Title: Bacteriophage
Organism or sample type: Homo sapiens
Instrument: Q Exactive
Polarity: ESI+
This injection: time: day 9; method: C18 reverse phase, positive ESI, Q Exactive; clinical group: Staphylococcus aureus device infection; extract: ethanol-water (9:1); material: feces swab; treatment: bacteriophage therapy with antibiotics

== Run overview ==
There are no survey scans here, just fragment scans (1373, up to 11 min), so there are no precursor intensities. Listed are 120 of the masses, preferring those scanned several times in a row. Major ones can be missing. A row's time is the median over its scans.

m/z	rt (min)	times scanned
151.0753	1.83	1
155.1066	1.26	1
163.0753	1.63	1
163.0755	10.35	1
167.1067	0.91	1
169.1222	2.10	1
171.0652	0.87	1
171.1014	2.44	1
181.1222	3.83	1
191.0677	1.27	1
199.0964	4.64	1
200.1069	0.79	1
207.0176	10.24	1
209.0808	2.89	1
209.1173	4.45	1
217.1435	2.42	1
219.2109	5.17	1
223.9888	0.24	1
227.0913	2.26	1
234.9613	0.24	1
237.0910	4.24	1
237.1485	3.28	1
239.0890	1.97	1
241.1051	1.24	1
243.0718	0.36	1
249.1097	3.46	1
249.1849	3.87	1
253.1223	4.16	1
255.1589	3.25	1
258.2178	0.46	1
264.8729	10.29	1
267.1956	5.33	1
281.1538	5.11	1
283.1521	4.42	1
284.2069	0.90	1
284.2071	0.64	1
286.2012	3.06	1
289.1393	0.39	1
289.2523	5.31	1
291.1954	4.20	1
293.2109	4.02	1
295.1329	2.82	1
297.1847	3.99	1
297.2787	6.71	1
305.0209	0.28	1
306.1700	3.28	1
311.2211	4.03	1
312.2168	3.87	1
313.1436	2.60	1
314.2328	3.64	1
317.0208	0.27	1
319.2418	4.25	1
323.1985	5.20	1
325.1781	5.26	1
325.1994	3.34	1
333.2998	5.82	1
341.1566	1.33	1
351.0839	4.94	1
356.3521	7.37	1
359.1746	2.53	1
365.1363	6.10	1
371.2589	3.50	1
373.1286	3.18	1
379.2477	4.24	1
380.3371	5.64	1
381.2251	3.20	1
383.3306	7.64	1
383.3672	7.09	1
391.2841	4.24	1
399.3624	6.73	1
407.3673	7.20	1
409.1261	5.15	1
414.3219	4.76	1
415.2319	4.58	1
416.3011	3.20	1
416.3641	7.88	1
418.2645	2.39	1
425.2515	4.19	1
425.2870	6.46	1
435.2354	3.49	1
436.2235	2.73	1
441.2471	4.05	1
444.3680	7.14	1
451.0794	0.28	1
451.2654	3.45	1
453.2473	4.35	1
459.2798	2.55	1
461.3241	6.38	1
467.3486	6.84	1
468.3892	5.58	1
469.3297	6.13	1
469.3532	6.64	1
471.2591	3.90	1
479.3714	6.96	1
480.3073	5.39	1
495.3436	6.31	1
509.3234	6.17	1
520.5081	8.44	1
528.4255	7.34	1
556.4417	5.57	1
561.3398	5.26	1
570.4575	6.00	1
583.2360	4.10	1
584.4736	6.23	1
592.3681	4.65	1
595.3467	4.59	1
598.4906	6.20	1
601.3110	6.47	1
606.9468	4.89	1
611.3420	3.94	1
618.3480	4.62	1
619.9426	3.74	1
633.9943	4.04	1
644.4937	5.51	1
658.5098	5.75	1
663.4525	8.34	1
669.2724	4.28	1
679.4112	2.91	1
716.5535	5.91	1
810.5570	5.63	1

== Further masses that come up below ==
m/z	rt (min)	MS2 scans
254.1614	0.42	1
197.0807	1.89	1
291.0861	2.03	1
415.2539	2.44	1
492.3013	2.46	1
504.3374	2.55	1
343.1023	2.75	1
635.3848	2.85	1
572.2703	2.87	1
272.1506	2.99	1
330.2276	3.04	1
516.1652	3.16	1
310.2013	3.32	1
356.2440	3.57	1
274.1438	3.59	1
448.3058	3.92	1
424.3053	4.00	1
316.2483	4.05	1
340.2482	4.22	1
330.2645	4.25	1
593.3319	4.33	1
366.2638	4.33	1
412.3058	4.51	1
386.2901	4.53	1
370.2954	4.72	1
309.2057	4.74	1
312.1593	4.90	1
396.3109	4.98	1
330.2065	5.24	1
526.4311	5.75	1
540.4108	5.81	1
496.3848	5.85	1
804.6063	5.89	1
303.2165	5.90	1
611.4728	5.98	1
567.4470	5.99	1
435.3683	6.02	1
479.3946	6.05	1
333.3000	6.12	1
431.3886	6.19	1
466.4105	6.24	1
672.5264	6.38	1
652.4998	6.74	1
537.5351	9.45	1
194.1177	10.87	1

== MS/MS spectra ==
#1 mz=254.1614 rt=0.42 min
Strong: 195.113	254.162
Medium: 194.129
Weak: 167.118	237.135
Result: [M+H]+ of C11H19N5O2; a weak lead is Verpacamide A, NC(N)=NCCCC1NC(=O)C2CCCN2C1=O or something close to it. Estimated probability 0.60.
Peaks: m/z 167.118 C9H15N2O+ | m/z 194.129 C10H16N3O+ | m/z 195.113 C10H15N2O2+ | m/z 237.135 C11H17N4O2+ | m/z 254.162 precursor

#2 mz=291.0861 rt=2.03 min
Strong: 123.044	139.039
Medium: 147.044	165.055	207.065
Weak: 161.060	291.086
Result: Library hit: epicatechin; C15H14O6; [M+H]+; Oc1cc(O)c2c(c1)OC(c1ccc(O)c(O)c1)C(O)C2. Ambiguous: 3`,4,4`,5,7-Pentahydroxyflavan (Oc1cc(O)c2c(c1)OC(c1ccc(O)c(O)c1)CC2O) fits too. (Flavonoids).
Peaks: m/z 123.044 C7H7O2+ | m/z 139.039 C7H7O3+ | m/z 147.044 C9H7O2+ | m/z 161.060 C10H9O2+ | m/z 165.055 C9H9O3+ | m/z 207.065 C11H11O4+ | m/z 291.086 precursor

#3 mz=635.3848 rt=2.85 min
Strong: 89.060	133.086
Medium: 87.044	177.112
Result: [M+H]+ of C28H58O15, probably HO-PEG14-OH, OCCOCCOCCOCCOCCOCCOCCOCCOCCOCCOCCOCCOCCOCCO. Estimated probability 0.83. Class: Organooxygen compounds.
Peaks: m/z 87.044 C4H7O2+ | m/z 89.060 C4H9O2+ from *CCOCCO | m/z 133.086 C6H13O3+ from *CCOCCOCCO | m/z 177.112 C8H17O4+ from *CCOCCOCCOCCO
Chance of each structure for C28H58O15 [M+H]+: HO-PEG14-OH, OCCOCCOCCOCCOCCOCCOCCOCCOCCOCCOCCOCCOCCOCCO, p=83% | other, p=17%

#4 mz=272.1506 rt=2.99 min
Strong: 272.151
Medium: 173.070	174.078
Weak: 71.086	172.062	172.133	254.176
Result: [M+H]+ of C14H17N5O, probably 1,N6-4-Oxo-(2E)-nonenal-adenine, CCCCCC(=O)Cc1cnc2c3[nH]cnc3ncn12. Estimated probability 0.79.
Peaks: m/z 71.086 C5H11+ from *CCCCC | m/z 172.062 C8H6N5+ from *Cc1cnc2c3[nH]cnc3ncn12 | m/z 173.070 C8H7N5+• | m/z 174.078 C8H8N5+ from *Cc1cnc2c3[nH]cnc3ncn12 | m/z 272.151 precursor
Chance of each structure for C14H17N5O [M+H]+: 1,N6-4-Oxo-(2E)-nonenal-adenine, CCCCCC(=O)Cc1cnc2c3[nH]cnc3ncn12, p=79% | other, p=21%

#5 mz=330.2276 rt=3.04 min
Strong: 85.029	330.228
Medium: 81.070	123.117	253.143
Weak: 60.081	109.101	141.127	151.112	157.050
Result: CAR 10:1;O, C17H31NO5, [M+H]+; acylcarnitine by its class-specific fragments.
Peaks: m/z 60.081 C3H10N+ | m/z 81.070 C6H9+ | m/z 85.029 C4H5O2+ | m/z 109.101 C8H13+ | m/z 123.117 C9H15+ | m/z 141.127 C9H17O+ | m/z 151.112 C10H15O+ | m/z 157.050 C7H9O4+ | m/z 253.143 C14H21O4+ | m/z 330.228 precursor

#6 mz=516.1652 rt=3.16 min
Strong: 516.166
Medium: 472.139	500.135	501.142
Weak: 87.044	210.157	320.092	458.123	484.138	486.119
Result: [M+H]+ of C29H25NO8; a weak lead is COc1cc2c(cc1O)CCn1c-2c(-c2ccc(OC)c(OC)c2)c2c3cc(OC)c(O)cc3oc(=O)c21 or something close to it. Estimated probability 0.50.
Peaks: m/z 87.044 C4H7O2+ | m/z 320.092 C19H14NO4+ | m/z 458.123 C26H20NO7+ | m/z 472.139 C27H22NO7+ | m/z 484.138 C28H22NO7+ | m/z 486.119 C27H20NO8+ | m/z 500.135 C28H22NO8+ | m/z 501.142 C28H23NO8+• | m/z 516.166 precursor

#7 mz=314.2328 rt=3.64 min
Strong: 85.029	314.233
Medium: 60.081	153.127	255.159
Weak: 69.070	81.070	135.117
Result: CAR 10:1, C17H31NO4, [M+H]+; acylcarnitine by its class-specific fragments.
Peaks: m/z 60.081 C3H10N+ | m/z 69.070 C5H9+ | m/z 81.070 C6H9+ | m/z 85.029 C4H5O2+ | m/z 135.117 C10H15+ | m/z 153.127 C10H17O+ | m/z 255.159 C14H23O4+ | m/z 314.233 precursor

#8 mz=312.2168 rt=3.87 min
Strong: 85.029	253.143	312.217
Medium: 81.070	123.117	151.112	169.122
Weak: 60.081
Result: Level 3: CAR 10:2 | C17H29NO4 | [M+H]+.
Peaks: m/z 60.081 C3H10N+ | m/z 81.070 C6H9+ | m/z 85.029 C4H5O2+ | m/z 123.117 C9H15+ | m/z 151.112 C10H15O+ | m/z 169.122 C10H17O2+ | m/z 253.143 C14H21O4+ | m/z 312.217 precursor

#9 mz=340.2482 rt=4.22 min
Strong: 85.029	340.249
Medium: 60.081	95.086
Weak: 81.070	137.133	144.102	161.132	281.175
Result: Fragments are those of a acylcarnitine. Mass fits CAR 12:2, C19H33NO4, as [M+H]+.
Peaks: m/z 60.081 C3H10N+ | m/z 81.070 C6H9+ | m/z 85.029 C4H5O2+ | m/z 95.086 C7H11+ | m/z 137.133 C10H17+ | m/z 144.102 C7H14NO2+ | m/z 161.132 C12H17+ | m/z 281.175 C16H25O4+ | m/z 340.249 precursor

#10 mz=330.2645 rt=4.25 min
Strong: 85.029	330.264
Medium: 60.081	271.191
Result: CAR 11:0, C18H35NO4, [M+H]+; acylcarnitine by its class-specific fragments.
Peaks: m/z 60.081 C3H10N+ | m/z 85.029 C4H5O2+ | m/z 271.191 C15H27O4+ | m/z 330.264 precursor

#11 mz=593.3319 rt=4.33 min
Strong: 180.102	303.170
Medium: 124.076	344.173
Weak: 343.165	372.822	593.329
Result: Tentatively Urobilinogen, CCC1=C(C)C(Cc2[nH]c(Cc3[nH]c(CC4NC(=O)C(C)=C4CC)c(C)c3CCC(=O)O)c(CCC(=O)O)c2C)NC1=O (C33H44N4O6, [M+H]+). Estimated probability 0.70.
Peaks: m/z 124.076 C7H10NO+ | m/z 180.102 C10H14NO2+ | m/z 303.170 C17H23N2O3+ | m/z 343.165 C19H23N2O4+ | m/z 344.173 C19H24N2O4+• | m/z 593.329 precursor
Chance of each structure for C33H44N4O6 [M+H]+: Urobilinogen, CCC1=C(C)C(Cc2[nH]c(Cc3[nH]c(CC4NC(=O)C(C)=C4CC)c(C)c3CCC(=O)O)c(CCC(=O)O)c2C)NC1=O, p=70% | CCC1=C(C)C(Cc2[nH]c(Cc3[nH]c(CC4NC(=O)C(CC)=C4C)c(C)c3CCC(=O)O)c(CCC(=O)O)c2C)NC1=O, p=6% | other, p=24%

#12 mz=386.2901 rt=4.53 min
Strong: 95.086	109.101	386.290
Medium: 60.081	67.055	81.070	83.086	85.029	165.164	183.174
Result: CAR 14:1;O, C21H39NO5, [M+H]+; acylcarnitine by its class-specific fragments.
Peaks: m/z 60.081 C3H10N+ | m/z 67.055 C5H7+ | m/z 81.070 C6H9+ | m/z 83.086 C6H11+ | m/z 85.029 C4H5O2+ | m/z 95.086 C7H11+ | m/z 109.101 C8H13+ | m/z 165.164 C12H21+ | m/z 183.174 C12H23O+ | m/z 386.290 precursor

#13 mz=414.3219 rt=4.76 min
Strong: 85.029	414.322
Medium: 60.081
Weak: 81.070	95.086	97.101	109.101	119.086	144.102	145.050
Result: Level 3: CAR 16:1;O | C23H43NO5 | [M+H]+.
Peaks: m/z 60.081 C3H10N+ | m/z 81.070 C6H9+ | m/z 85.029 C4H5O2+ | m/z 95.086 C7H11+ | m/z 97.101 C7H13+ | m/z 109.101 C8H13+ | m/z 119.086 C9H11+ | m/z 144.102 C7H14NO2+ | m/z 145.050 C6H9O4+ | m/z 414.322 precursor

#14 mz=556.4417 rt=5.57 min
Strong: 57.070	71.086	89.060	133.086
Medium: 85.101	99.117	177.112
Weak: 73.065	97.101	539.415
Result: [M+NH4]+ of C28H58O9; probably Octaethylene glycol monododecyl ether, CCCCCCCCCCCCOCCOCCOCCOCCOCCOCCOCCOCCO or a near isomer. Estimated probability 0.74. Class: Organooxygen compounds.
Peaks: m/z 57.070 C4H9+ | m/z 71.086 C5H11+ | m/z 73.065 C4H9O+ | m/z 85.101 C6H13+ | m/z 89.060 C4H9O2+ | m/z 97.101 C7H13+ | m/z 99.117 C7H15+ | m/z 133.086 C6H13O3+ | m/z 177.112 C8H17O4+ | m/z 539.415 C28H59O9+

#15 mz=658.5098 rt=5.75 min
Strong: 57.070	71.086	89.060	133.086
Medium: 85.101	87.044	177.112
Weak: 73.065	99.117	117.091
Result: [M+NH4]+ of C33H68O11; a weak lead is C13-Alcohol-10-ethoxylate, CCCCCCCCCCCCCOCCOCCOCCOCCOCCOCCOCCOCCOCCOCCO or something close to it. Estimated probability 0.53.
Peaks: m/z 57.070 C4H9+ | m/z 71.086 C5H11+ | m/z 73.065 C4H9O+ | m/z 85.101 C6H13+ | m/z 87.044 C4H7O2+ | m/z 89.060 C4H9O2+ | m/z 99.117 C7H15+ | m/z 117.091 C6H13O2+ | m/z 133.086 C6H13O3+ | m/z 177.112 C8H17O4+
Chance of each structure for C33H68O11 [M+NH4]+: C13-Alcohol-10-ethoxylate, CCCCCCCCCCCCCOCCOCCOCCOCCOCCOCCOCCOCCOCCOCCO, p=38% | CC(C)CCCCCCCCCCOCCOCCOCCOCCOCCOCCOCCOCCOCCOCCO, p=4% | other, p=58%

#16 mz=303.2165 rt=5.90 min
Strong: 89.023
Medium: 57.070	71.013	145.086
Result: Tentatively dibutyl 2-butoxybutanedioate, CCCCOC(=O)CC(OCCCC)C(=O)OCCCC (C16H30O5, [M+H]+). Estimated probability 0.60.
Peaks: m/z 57.070 C4H9+ | m/z 71.013 C3H3O2+ | m/z 89.023 C3H5O3+ | m/z 145.086 C7H13O3+
Chance of each structure for C16H30O5 [M+H]+: dibutyl 2-butoxybutanedioate, CCCCOC(=O)CC(OCCCC)C(=O)OCCCC, p=60% | bis(2-methylpropyl) 2-(2-methylpropoxy)butanedioate, CC(C)COC(=O)CC(OCC(C)C)C(=O)OCC(C)C, p=9% | other, p=31%

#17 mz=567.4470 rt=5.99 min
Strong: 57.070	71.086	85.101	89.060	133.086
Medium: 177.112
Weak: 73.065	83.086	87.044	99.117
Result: [M+H]+ of C30H62O9; a weak lead is CCCCCCCCCCCCCCOCCOCCOCCOCCOCCOCCOCCOCCO or something close to it. Estimated probability 0.52. Class: Organooxygen compounds.
Peaks: m/z 57.070 C4H9+ | m/z 71.086 C5H11+ | m/z 73.065 C4H9O+ | m/z 83.086 C6H11+ | m/z 85.101 C6H13+ | m/z 87.044 C4H7O2+ | m/z 89.060 C4H9O2+ | m/z 99.117 C7H15+ | m/z 133.086 C6H13O3+ | m/z 177.112 C8H17O4+

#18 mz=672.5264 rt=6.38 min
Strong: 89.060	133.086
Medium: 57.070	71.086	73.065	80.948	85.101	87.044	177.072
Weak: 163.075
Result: [M+NH4]+ of C34H70O11; a weak lead is CCCCCCCCCCCCCCOCCOCCOCCOCCOCCOCCOCCOCCOCCOCCO or something close to it. Estimated probability 0.58. Class: Organooxygen compounds.
Peaks: m/z 57.070 C4H9+ | m/z 71.086 C5H11+ | m/z 73.065 C4H9O+ | m/z 85.101 C6H13+ | m/z 87.044 C4H7O2+ | m/z 89.060 C4H9O2+ | m/z 133.086 C6H13O3+ | m/z 163.075 C10H11O2+

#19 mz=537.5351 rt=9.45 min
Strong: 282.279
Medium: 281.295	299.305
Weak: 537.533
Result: [M+H]+ of C34H68N2O2; probably N-[2-(hexadecanoylamino)ethyl]hexadecanamide, CCCCCCCCCCCCCCCC(=O)NCCNC(=O)CCCCCCCCCCCCCCC or a near isomer. Estimated probability 0.72. Class: Fatty Acyls.
Peaks: m/z 281.295 C18H37N2+ | m/z 282.279 C18H36NO+ | m/z 299.305 C18H39N2O+ | m/z 537.533 precursor

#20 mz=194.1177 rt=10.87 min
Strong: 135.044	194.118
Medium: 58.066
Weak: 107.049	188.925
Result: [M]+ of C11H16NO2; a weak lead is (4-carboxyphenyl)methyl-trimethylazanium, C[N+](C)(C)Cc1ccc(C(=O)O)cc1 or something close to it. Estimated probability 0.52.
Peaks: m/z 58.066 C3H8N+ | m/z 107.049 C7H7O+ | m/z 135.044 C8H7O2+ | m/z 194.118 precursor
Chance of each structure for C11H16NO2 [M]+: (4-carboxyphenyl)methyl-trimethylazanium, C[N+](C)(C)Cc1ccc(C(=O)O)cc1, p=35% | (3-carboxyphenyl)methyl-trimethylazanium, C[N+](C)(C)Cc1cccc(C(=O)O)c1, p=6% | other, p=59%

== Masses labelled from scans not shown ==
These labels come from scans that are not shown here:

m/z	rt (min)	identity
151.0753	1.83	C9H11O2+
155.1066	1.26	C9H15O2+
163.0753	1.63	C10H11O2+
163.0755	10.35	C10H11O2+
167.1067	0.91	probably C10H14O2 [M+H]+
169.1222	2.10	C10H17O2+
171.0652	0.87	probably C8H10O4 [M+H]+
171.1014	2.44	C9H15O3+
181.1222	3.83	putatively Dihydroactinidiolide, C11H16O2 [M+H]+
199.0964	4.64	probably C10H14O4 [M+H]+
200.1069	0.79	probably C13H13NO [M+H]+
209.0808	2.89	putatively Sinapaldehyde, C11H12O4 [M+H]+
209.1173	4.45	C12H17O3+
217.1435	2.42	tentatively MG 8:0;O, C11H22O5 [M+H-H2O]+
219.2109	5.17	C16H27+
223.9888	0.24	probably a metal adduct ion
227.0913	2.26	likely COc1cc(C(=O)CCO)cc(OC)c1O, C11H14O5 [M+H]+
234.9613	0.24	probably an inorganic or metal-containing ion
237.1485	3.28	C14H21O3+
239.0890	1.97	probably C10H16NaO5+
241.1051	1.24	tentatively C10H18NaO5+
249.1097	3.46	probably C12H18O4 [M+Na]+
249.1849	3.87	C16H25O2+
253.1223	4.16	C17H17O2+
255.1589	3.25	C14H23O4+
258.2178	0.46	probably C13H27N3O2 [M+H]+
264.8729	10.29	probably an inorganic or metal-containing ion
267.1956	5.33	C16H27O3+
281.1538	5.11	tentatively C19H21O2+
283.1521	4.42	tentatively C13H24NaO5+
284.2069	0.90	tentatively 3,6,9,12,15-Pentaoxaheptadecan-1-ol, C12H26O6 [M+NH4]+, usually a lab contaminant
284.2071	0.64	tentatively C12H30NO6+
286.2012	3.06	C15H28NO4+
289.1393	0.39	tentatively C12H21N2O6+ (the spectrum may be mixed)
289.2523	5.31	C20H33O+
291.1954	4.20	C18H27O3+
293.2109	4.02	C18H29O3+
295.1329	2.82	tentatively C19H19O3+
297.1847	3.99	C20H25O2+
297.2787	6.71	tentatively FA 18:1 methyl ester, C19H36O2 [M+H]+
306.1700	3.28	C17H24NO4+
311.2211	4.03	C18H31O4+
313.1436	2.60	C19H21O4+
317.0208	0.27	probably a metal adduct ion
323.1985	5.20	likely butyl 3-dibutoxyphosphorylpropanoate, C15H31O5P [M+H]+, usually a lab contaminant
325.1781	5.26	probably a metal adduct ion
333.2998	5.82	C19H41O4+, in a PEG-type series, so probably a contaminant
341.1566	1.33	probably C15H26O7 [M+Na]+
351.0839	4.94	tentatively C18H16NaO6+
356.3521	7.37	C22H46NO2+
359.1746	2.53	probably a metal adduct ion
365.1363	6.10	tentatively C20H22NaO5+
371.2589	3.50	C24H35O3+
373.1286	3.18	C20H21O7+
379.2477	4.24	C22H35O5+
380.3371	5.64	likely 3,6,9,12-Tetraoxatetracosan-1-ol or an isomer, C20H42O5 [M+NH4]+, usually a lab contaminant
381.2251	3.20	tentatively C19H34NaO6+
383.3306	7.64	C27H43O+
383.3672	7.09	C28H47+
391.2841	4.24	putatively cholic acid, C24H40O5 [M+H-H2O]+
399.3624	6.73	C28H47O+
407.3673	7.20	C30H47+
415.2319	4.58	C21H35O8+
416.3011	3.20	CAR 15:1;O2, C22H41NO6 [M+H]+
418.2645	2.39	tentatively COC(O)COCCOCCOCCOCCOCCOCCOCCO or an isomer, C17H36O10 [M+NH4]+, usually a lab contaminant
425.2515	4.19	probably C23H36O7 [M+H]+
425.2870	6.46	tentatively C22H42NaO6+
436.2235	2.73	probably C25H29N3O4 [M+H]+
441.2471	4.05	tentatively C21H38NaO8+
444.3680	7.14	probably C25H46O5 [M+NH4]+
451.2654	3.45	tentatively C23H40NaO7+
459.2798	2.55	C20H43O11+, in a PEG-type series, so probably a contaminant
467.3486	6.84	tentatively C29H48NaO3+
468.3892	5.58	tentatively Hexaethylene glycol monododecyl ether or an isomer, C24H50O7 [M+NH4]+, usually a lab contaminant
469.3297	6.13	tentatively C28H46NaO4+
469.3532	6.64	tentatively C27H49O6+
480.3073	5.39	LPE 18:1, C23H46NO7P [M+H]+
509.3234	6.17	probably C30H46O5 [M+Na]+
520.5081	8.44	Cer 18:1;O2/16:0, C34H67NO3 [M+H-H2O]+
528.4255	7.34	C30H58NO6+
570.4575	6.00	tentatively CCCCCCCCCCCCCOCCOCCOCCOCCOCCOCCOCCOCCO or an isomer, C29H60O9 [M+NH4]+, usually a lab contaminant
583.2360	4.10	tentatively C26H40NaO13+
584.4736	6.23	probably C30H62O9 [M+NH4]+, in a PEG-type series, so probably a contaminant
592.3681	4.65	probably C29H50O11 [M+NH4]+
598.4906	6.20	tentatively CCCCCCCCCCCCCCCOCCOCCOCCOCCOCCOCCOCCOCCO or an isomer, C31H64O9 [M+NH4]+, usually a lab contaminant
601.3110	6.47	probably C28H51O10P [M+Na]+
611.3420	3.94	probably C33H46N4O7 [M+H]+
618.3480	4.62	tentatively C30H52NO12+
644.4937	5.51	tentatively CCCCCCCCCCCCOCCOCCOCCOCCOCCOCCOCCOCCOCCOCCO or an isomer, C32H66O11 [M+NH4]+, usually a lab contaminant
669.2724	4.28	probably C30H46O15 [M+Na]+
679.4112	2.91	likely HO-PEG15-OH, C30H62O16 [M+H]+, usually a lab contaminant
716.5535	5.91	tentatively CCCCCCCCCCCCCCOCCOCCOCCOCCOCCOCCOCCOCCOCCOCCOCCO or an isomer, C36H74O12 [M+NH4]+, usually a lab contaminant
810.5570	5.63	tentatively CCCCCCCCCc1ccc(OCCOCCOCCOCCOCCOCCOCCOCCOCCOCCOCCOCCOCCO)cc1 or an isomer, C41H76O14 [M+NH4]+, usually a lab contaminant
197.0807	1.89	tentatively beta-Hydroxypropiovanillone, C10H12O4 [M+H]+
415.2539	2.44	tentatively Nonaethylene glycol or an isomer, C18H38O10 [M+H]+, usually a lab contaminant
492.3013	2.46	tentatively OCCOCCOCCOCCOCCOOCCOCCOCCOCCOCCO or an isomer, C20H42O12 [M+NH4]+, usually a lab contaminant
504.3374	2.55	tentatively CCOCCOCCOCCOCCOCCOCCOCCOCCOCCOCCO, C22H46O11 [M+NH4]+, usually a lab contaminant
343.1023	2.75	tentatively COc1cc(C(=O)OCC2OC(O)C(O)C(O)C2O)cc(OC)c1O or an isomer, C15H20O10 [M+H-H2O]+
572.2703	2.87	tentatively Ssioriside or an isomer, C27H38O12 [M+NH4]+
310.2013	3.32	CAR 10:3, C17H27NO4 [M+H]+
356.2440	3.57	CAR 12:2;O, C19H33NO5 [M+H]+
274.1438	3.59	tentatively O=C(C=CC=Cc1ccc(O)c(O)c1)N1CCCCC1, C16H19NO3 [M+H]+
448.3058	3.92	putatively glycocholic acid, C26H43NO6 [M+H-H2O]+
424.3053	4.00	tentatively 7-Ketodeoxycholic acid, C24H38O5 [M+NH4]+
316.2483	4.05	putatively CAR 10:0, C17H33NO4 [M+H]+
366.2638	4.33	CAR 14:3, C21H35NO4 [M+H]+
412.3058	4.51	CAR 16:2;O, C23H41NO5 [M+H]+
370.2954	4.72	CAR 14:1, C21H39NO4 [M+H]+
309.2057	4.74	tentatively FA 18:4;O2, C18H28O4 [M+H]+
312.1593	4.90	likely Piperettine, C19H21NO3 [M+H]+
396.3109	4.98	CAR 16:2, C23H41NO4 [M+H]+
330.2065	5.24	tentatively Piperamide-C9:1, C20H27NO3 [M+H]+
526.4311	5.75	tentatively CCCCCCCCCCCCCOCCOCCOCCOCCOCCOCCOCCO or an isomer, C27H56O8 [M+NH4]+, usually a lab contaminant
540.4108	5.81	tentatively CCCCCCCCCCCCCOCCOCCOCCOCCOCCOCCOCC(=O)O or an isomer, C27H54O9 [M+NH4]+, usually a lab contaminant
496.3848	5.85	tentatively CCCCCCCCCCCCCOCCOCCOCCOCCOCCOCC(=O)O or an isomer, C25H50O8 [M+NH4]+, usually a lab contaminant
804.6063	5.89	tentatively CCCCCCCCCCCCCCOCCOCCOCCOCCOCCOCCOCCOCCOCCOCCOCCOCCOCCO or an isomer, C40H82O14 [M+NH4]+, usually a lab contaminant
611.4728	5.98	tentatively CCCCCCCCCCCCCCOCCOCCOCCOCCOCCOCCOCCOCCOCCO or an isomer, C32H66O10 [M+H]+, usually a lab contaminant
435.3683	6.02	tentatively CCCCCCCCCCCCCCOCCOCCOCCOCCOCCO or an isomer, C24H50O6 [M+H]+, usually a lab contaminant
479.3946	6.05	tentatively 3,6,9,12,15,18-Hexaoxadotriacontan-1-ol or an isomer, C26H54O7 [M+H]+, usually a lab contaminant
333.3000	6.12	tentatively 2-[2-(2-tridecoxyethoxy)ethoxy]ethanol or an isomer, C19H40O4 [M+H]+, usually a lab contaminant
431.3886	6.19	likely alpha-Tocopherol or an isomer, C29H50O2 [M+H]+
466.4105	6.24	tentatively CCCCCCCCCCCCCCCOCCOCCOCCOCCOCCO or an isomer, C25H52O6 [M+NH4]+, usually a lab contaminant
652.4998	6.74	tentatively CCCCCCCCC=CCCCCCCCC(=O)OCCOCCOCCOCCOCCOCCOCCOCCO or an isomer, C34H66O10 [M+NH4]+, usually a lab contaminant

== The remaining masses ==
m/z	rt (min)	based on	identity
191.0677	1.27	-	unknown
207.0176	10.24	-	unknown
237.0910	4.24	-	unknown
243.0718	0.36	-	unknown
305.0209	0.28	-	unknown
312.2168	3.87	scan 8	CAR 10:2, C17H29NO4 [M+H]+
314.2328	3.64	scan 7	CAR 10:1, C17H31NO4 [M+H]+
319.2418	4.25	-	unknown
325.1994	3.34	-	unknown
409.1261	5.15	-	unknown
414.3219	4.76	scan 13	CAR 16:1;O, C23H43NO5 [M+H]+
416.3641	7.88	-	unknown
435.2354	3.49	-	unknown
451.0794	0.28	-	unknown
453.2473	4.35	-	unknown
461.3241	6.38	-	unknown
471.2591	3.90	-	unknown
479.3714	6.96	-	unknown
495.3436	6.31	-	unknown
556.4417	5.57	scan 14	likely Octaethylene glycol monododecyl ether or an isomer, C28H58O9 [M+NH4]+, usually a lab contaminant
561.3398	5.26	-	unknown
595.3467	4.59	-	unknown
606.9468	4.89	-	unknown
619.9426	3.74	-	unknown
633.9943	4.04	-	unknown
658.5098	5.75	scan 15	tentatively C13-Alcohol-10-ethoxylate or an isomer, C33H68O11 [M+NH4]+, usually a lab contaminant
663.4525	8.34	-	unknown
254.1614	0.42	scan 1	tentatively Verpacamide A or an isomer, C11H19N5O2 [M+H]+
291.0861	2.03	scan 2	putatively epicatechin or an isomer, C15H14O6 [M+H]+
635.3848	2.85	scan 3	likely HO-PEG14-OH, C28H58O15 [M+H]+, usually a lab contaminant
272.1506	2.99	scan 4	likely 1,N6-4-Oxo-(2E)-nonenal-adenine, C14H17N5O [M+H]+
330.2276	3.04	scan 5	CAR 10:1;O, C17H31NO5 [M+H]+
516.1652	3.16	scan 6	tentatively COc1cc2c(cc1O)CCn1c-2c(-c2ccc(OC)c(OC)c2)c2c3cc(OC)c(O)cc3oc(=O)c21 or an isomer, C29H25NO8 [M+H]+
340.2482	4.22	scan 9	CAR 12:2, C19H33NO4 [M+H]+
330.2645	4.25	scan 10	CAR 11:0, C18H35NO4 [M+H]+
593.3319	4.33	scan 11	tentatively Urobilinogen, C33H44N4O6 [M+H]+
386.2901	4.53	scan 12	CAR 14:1;O, C21H39NO5 [M+H]+
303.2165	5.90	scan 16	tentatively dibutyl 2-butoxybutanedioate, C16H30O5 [M+H]+, usually a lab contaminant
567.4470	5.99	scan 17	tentatively CCCCCCCCCCCCCCOCCOCCOCCOCCOCCOCCOCCOCCO or an isomer, C30H62O9 [M+H]+, usually a lab contaminant
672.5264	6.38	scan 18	tentatively CCCCCCCCCCCCCCOCCOCCOCCOCCOCCOCCOCCOCCOCCOCCO or an isomer, C34H70O11 [M+NH4]+, usually a lab contaminant
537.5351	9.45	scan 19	likely N-[2-(hexadecanoylamino)ethyl]hexadecanamide or an isomer, C34H68N2O2 [M+H]+, usually a lab contaminant
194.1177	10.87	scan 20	tentatively (4-carboxyphenyl)methyl-trimethylazanium or an isomer, C11H16NO2 [M]+, usually a lab contaminant

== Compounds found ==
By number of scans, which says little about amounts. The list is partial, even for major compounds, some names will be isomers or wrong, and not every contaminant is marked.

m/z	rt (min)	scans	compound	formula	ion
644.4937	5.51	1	tentatively CCCCCCCCCCCCOCCOCCOCCOCCOCCOCCOCCOCCOCCOCCO or an isomer, usually a lab contaminant	C32H66O11	[M+NH4]+
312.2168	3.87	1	CAR 10:2	C17H29NO4	[M+H]+
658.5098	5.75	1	tentatively C13-Alcohol-10-ethoxylate or an isomer, usually a lab contaminant	C33H68O11	[M+NH4]+
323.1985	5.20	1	likely butyl 3-dibutoxyphosphorylpropanoate, usually a lab contaminant	C15H31O5P	[M+H]+
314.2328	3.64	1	CAR 10:1	C17H31NO4	[M+H]+
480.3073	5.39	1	LPE 18:1	C23H46NO7P	[M+H]+
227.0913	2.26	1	likely COc1cc(C(=O)CCO)cc(OC)c1O	C11H14O5	[M+H]+
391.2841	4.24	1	putatively cholic acid	C24H40O5	[M+H-H2O]+
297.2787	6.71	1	tentatively FA 18:1 methyl ester	C19H36O2	[M+H]+
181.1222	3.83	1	putatively Dihydroactinidiolide	C11H16O2	[M+H]+
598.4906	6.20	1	tentatively CCCCCCCCCCCCCCCOCCOCCOCCOCCOCCOCCOCCOCCO or an isomer, usually a lab contaminant	C31H64O9	[M+NH4]+
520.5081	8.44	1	Cer 18:1;O2/16:0	C34H67NO3	[M+H-H2O]+
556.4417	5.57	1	likely Octaethylene glycol monododecyl ether or an isomer, usually a lab contaminant	C28H58O9	[M+NH4]+
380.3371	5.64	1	likely 3,6,9,12-Tetraoxatetracosan-1-ol or an isomer, usually a lab contaminant	C20H42O5	[M+NH4]+
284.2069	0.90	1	tentatively 3,6,9,12,15-Pentaoxaheptadecan-1-ol, usually a lab contaminant	C12H26O6	[M+NH4]+
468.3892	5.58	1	tentatively Hexaethylene glycol monododecyl ether or an isomer, usually a lab contaminant	C24H50O7	[M+NH4]+
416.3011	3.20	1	CAR 15:1;O2	C22H41NO6	[M+H]+
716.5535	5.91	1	tentatively CCCCCCCCCCCCCCOCCOCCOCCOCCOCCOCCOCCOCCOCCOCCOCCO or an isomer, usually a lab contaminant	C36H74O12	[M+NH4]+
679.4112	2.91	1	likely HO-PEG15-OH, usually a lab contaminant	C30H62O16	[M+H]+
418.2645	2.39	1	tentatively COC(O)COCCOCCOCCOCCOCCOCCOCCO or an isomer, usually a lab contaminant	C17H36O10	[M+NH4]+
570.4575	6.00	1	tentatively CCCCCCCCCCCCCOCCOCCOCCOCCOCCOCCOCCOCCO or an isomer, usually a lab contaminant	C29H60O9	[M+NH4]+
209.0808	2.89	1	putatively Sinapaldehyde	C11H12O4	[M+H]+
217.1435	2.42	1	tentatively MG 8:0;O	C11H22O5	[M+H-H2O]+
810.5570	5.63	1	tentatively CCCCCCCCCc1ccc(OCCOCCOCCOCCOCCOCCOCCOCCOCCOCCOCCOCCOCCO)cc1 or an isomer, usually a lab contaminant	C41H76O14	[M+NH4]+
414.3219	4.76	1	CAR 16:1;O	C23H43NO5	[M+H]+
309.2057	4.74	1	tentatively FA 18:4;O2	C18H28O4	[M+H]+
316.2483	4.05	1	putatively CAR 10:0	C17H33NO4	[M+H]+
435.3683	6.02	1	tentatively CCCCCCCCCCCCCCOCCOCCOCCOCCOCCO or an isomer, usually a lab contaminant	C24H50O6	[M+H]+
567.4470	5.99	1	tentatively CCCCCCCCCCCCCCOCCOCCOCCOCCOCCOCCOCCOCCO or an isomer, usually a lab contaminant	C30H62O9	[M+H]+
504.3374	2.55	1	tentatively CCOCCOCCOCCOCCOCCOCCOCCOCCOCCOCCO, usually a lab contaminant	C22H46O11	[M+NH4]+
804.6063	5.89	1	tentatively CCCCCCCCCCCCCCOCCOCCOCCOCCOCCOCCOCCOCCOCCOCCOCCOCCOCCO or an isomer, usually a lab contaminant	C40H82O14	[M+NH4]+
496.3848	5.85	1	tentatively CCCCCCCCCCCCCOCCOCCOCCOCCOCCOCC(=O)O or an isomer, usually a lab contaminant	C25H50O8	[M+NH4]+
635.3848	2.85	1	likely HO-PEG14-OH, usually a lab contaminant	C28H58O15	[M+H]+
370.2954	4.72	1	CAR 14:1	C21H39NO4	[M+H]+
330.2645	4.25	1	CAR 11:0	C18H35NO4	[M+H]+
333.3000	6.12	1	tentatively 2-[2-(2-tridecoxyethoxy)ethoxy]ethanol or an isomer, usually a lab contaminant	C19H40O4	[M+H]+
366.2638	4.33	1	CAR 14:3	C21H35NO4	[M+H]+
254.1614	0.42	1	tentatively Verpacamide A or an isomer	C11H19N5O2	[M+H]+
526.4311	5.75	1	tentatively CCCCCCCCCCCCCOCCOCCOCCOCCOCCOCCOCCO or an isomer, usually a lab contaminant	C27H56O8	[M+NH4]+
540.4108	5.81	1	tentatively CCCCCCCCCCCCCOCCOCCOCCOCCOCCOCCOCC(=O)O or an isomer, usually a lab contaminant	C27H54O9	[M+NH4]+
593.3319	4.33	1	tentatively Urobilinogen	C33H44N4O6	[M+H]+
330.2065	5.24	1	tentatively Piperamide-C9:1	C20H27NO3	[M+H]+
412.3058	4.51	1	CAR 16:2;O	C23H41NO5	[M+H]+
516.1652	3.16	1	tentatively COc1cc2c(cc1O)CCn1c-2c(-c2ccc(OC)c(OC)c2)c2c3cc(OC)c(O)cc3oc(=O)c21 or an isomer	C29H25NO8	[M+H]+
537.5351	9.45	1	likely N-[2-(hexadecanoylamino)ethyl]hexadecanamide or an isomer, usually a lab contaminant	C34H68N2O2	[M+H]+
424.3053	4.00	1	tentatively 7-Ketodeoxycholic acid	C24H38O5	[M+NH4]+
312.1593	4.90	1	likely Piperettine	C19H21NO3	[M+H]+
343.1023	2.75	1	tentatively COc1cc(C(=O)OCC2OC(O)C(O)C(O)C2O)cc(OC)c1O or an isomer	C15H20O10	[M+H-H2O]+
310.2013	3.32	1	CAR 10:3	C17H27NO4	[M+H]+
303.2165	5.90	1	tentatively dibutyl 2-butoxybutanedioate, usually a lab contaminant	C16H30O5	[M+H]+
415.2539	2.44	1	tentatively Nonaethylene glycol or an isomer, usually a lab contaminant	C18H38O10	[M+H]+
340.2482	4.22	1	CAR 12:2	C19H33NO4	[M+H]+
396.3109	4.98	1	CAR 16:2	C23H41NO4	[M+H]+
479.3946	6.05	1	tentatively 3,6,9,12,15,18-Hexaoxadotriacontan-1-ol or an isomer, usually a lab contaminant	C26H54O7	[M+H]+
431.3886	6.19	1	likely alpha-Tocopherol or an isomer	C29H50O2	[M+H]+
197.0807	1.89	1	tentatively beta-Hydroxypropiovanillone	C10H12O4	[M+H]+
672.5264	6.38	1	tentatively CCCCCCCCCCCCCCOCCOCCOCCOCCOCCOCCOCCOCCOCCOCCO or an isomer, usually a lab contaminant	C34H70O11	[M+NH4]+
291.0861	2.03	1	putatively epicatechin or an isomer	C15H14O6	[M+H]+
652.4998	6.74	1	tentatively CCCCCCCCC=CCCCCCCCC(=O)OCCOCCOCCOCCOCCOCCOCCOCCO or an isomer, usually a lab contaminant	C34H66O10	[M+NH4]+
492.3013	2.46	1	tentatively OCCOCCOCCOCCOCCOOCCOCCOCCOCCOCCO or an isomer, usually a lab contaminant	C20H42O12	[M+NH4]+
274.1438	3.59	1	tentatively O=C(C=CC=Cc1ccc(O)c(O)c1)N1CCCCC1	C16H19NO3	[M+H]+
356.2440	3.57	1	CAR 12:2;O	C19H33NO5	[M+H]+
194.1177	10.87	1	tentatively (4-carboxyphenyl)methyl-trimethylazanium or an isomer, usually a lab contaminant	C11H16NO2	[M]+
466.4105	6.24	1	tentatively CCCCCCCCCCCCCCCOCCOCCOCCOCCOCCO or an isomer, usually a lab contaminant	C25H52O6	[M+NH4]+
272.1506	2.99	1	likely 1,N6-4-Oxo-(2E)-nonenal-adenine	C14H17N5O	[M+H]+
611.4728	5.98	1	tentatively CCCCCCCCCCCCCCOCCOCCOCCOCCOCCOCCOCCOCCOCCO or an isomer, usually a lab contaminant	C32H66O10	[M+H]+
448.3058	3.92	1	putatively glycocholic acid	C26H43NO6	[M+H-H2O]+
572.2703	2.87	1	tentatively Ssioriside or an isomer	C27H38O12	[M+NH4]+
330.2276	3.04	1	CAR 10:1;O	C17H31NO5	[M+H]+
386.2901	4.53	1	CAR 14:1;O	C21H39NO5	[M+H]+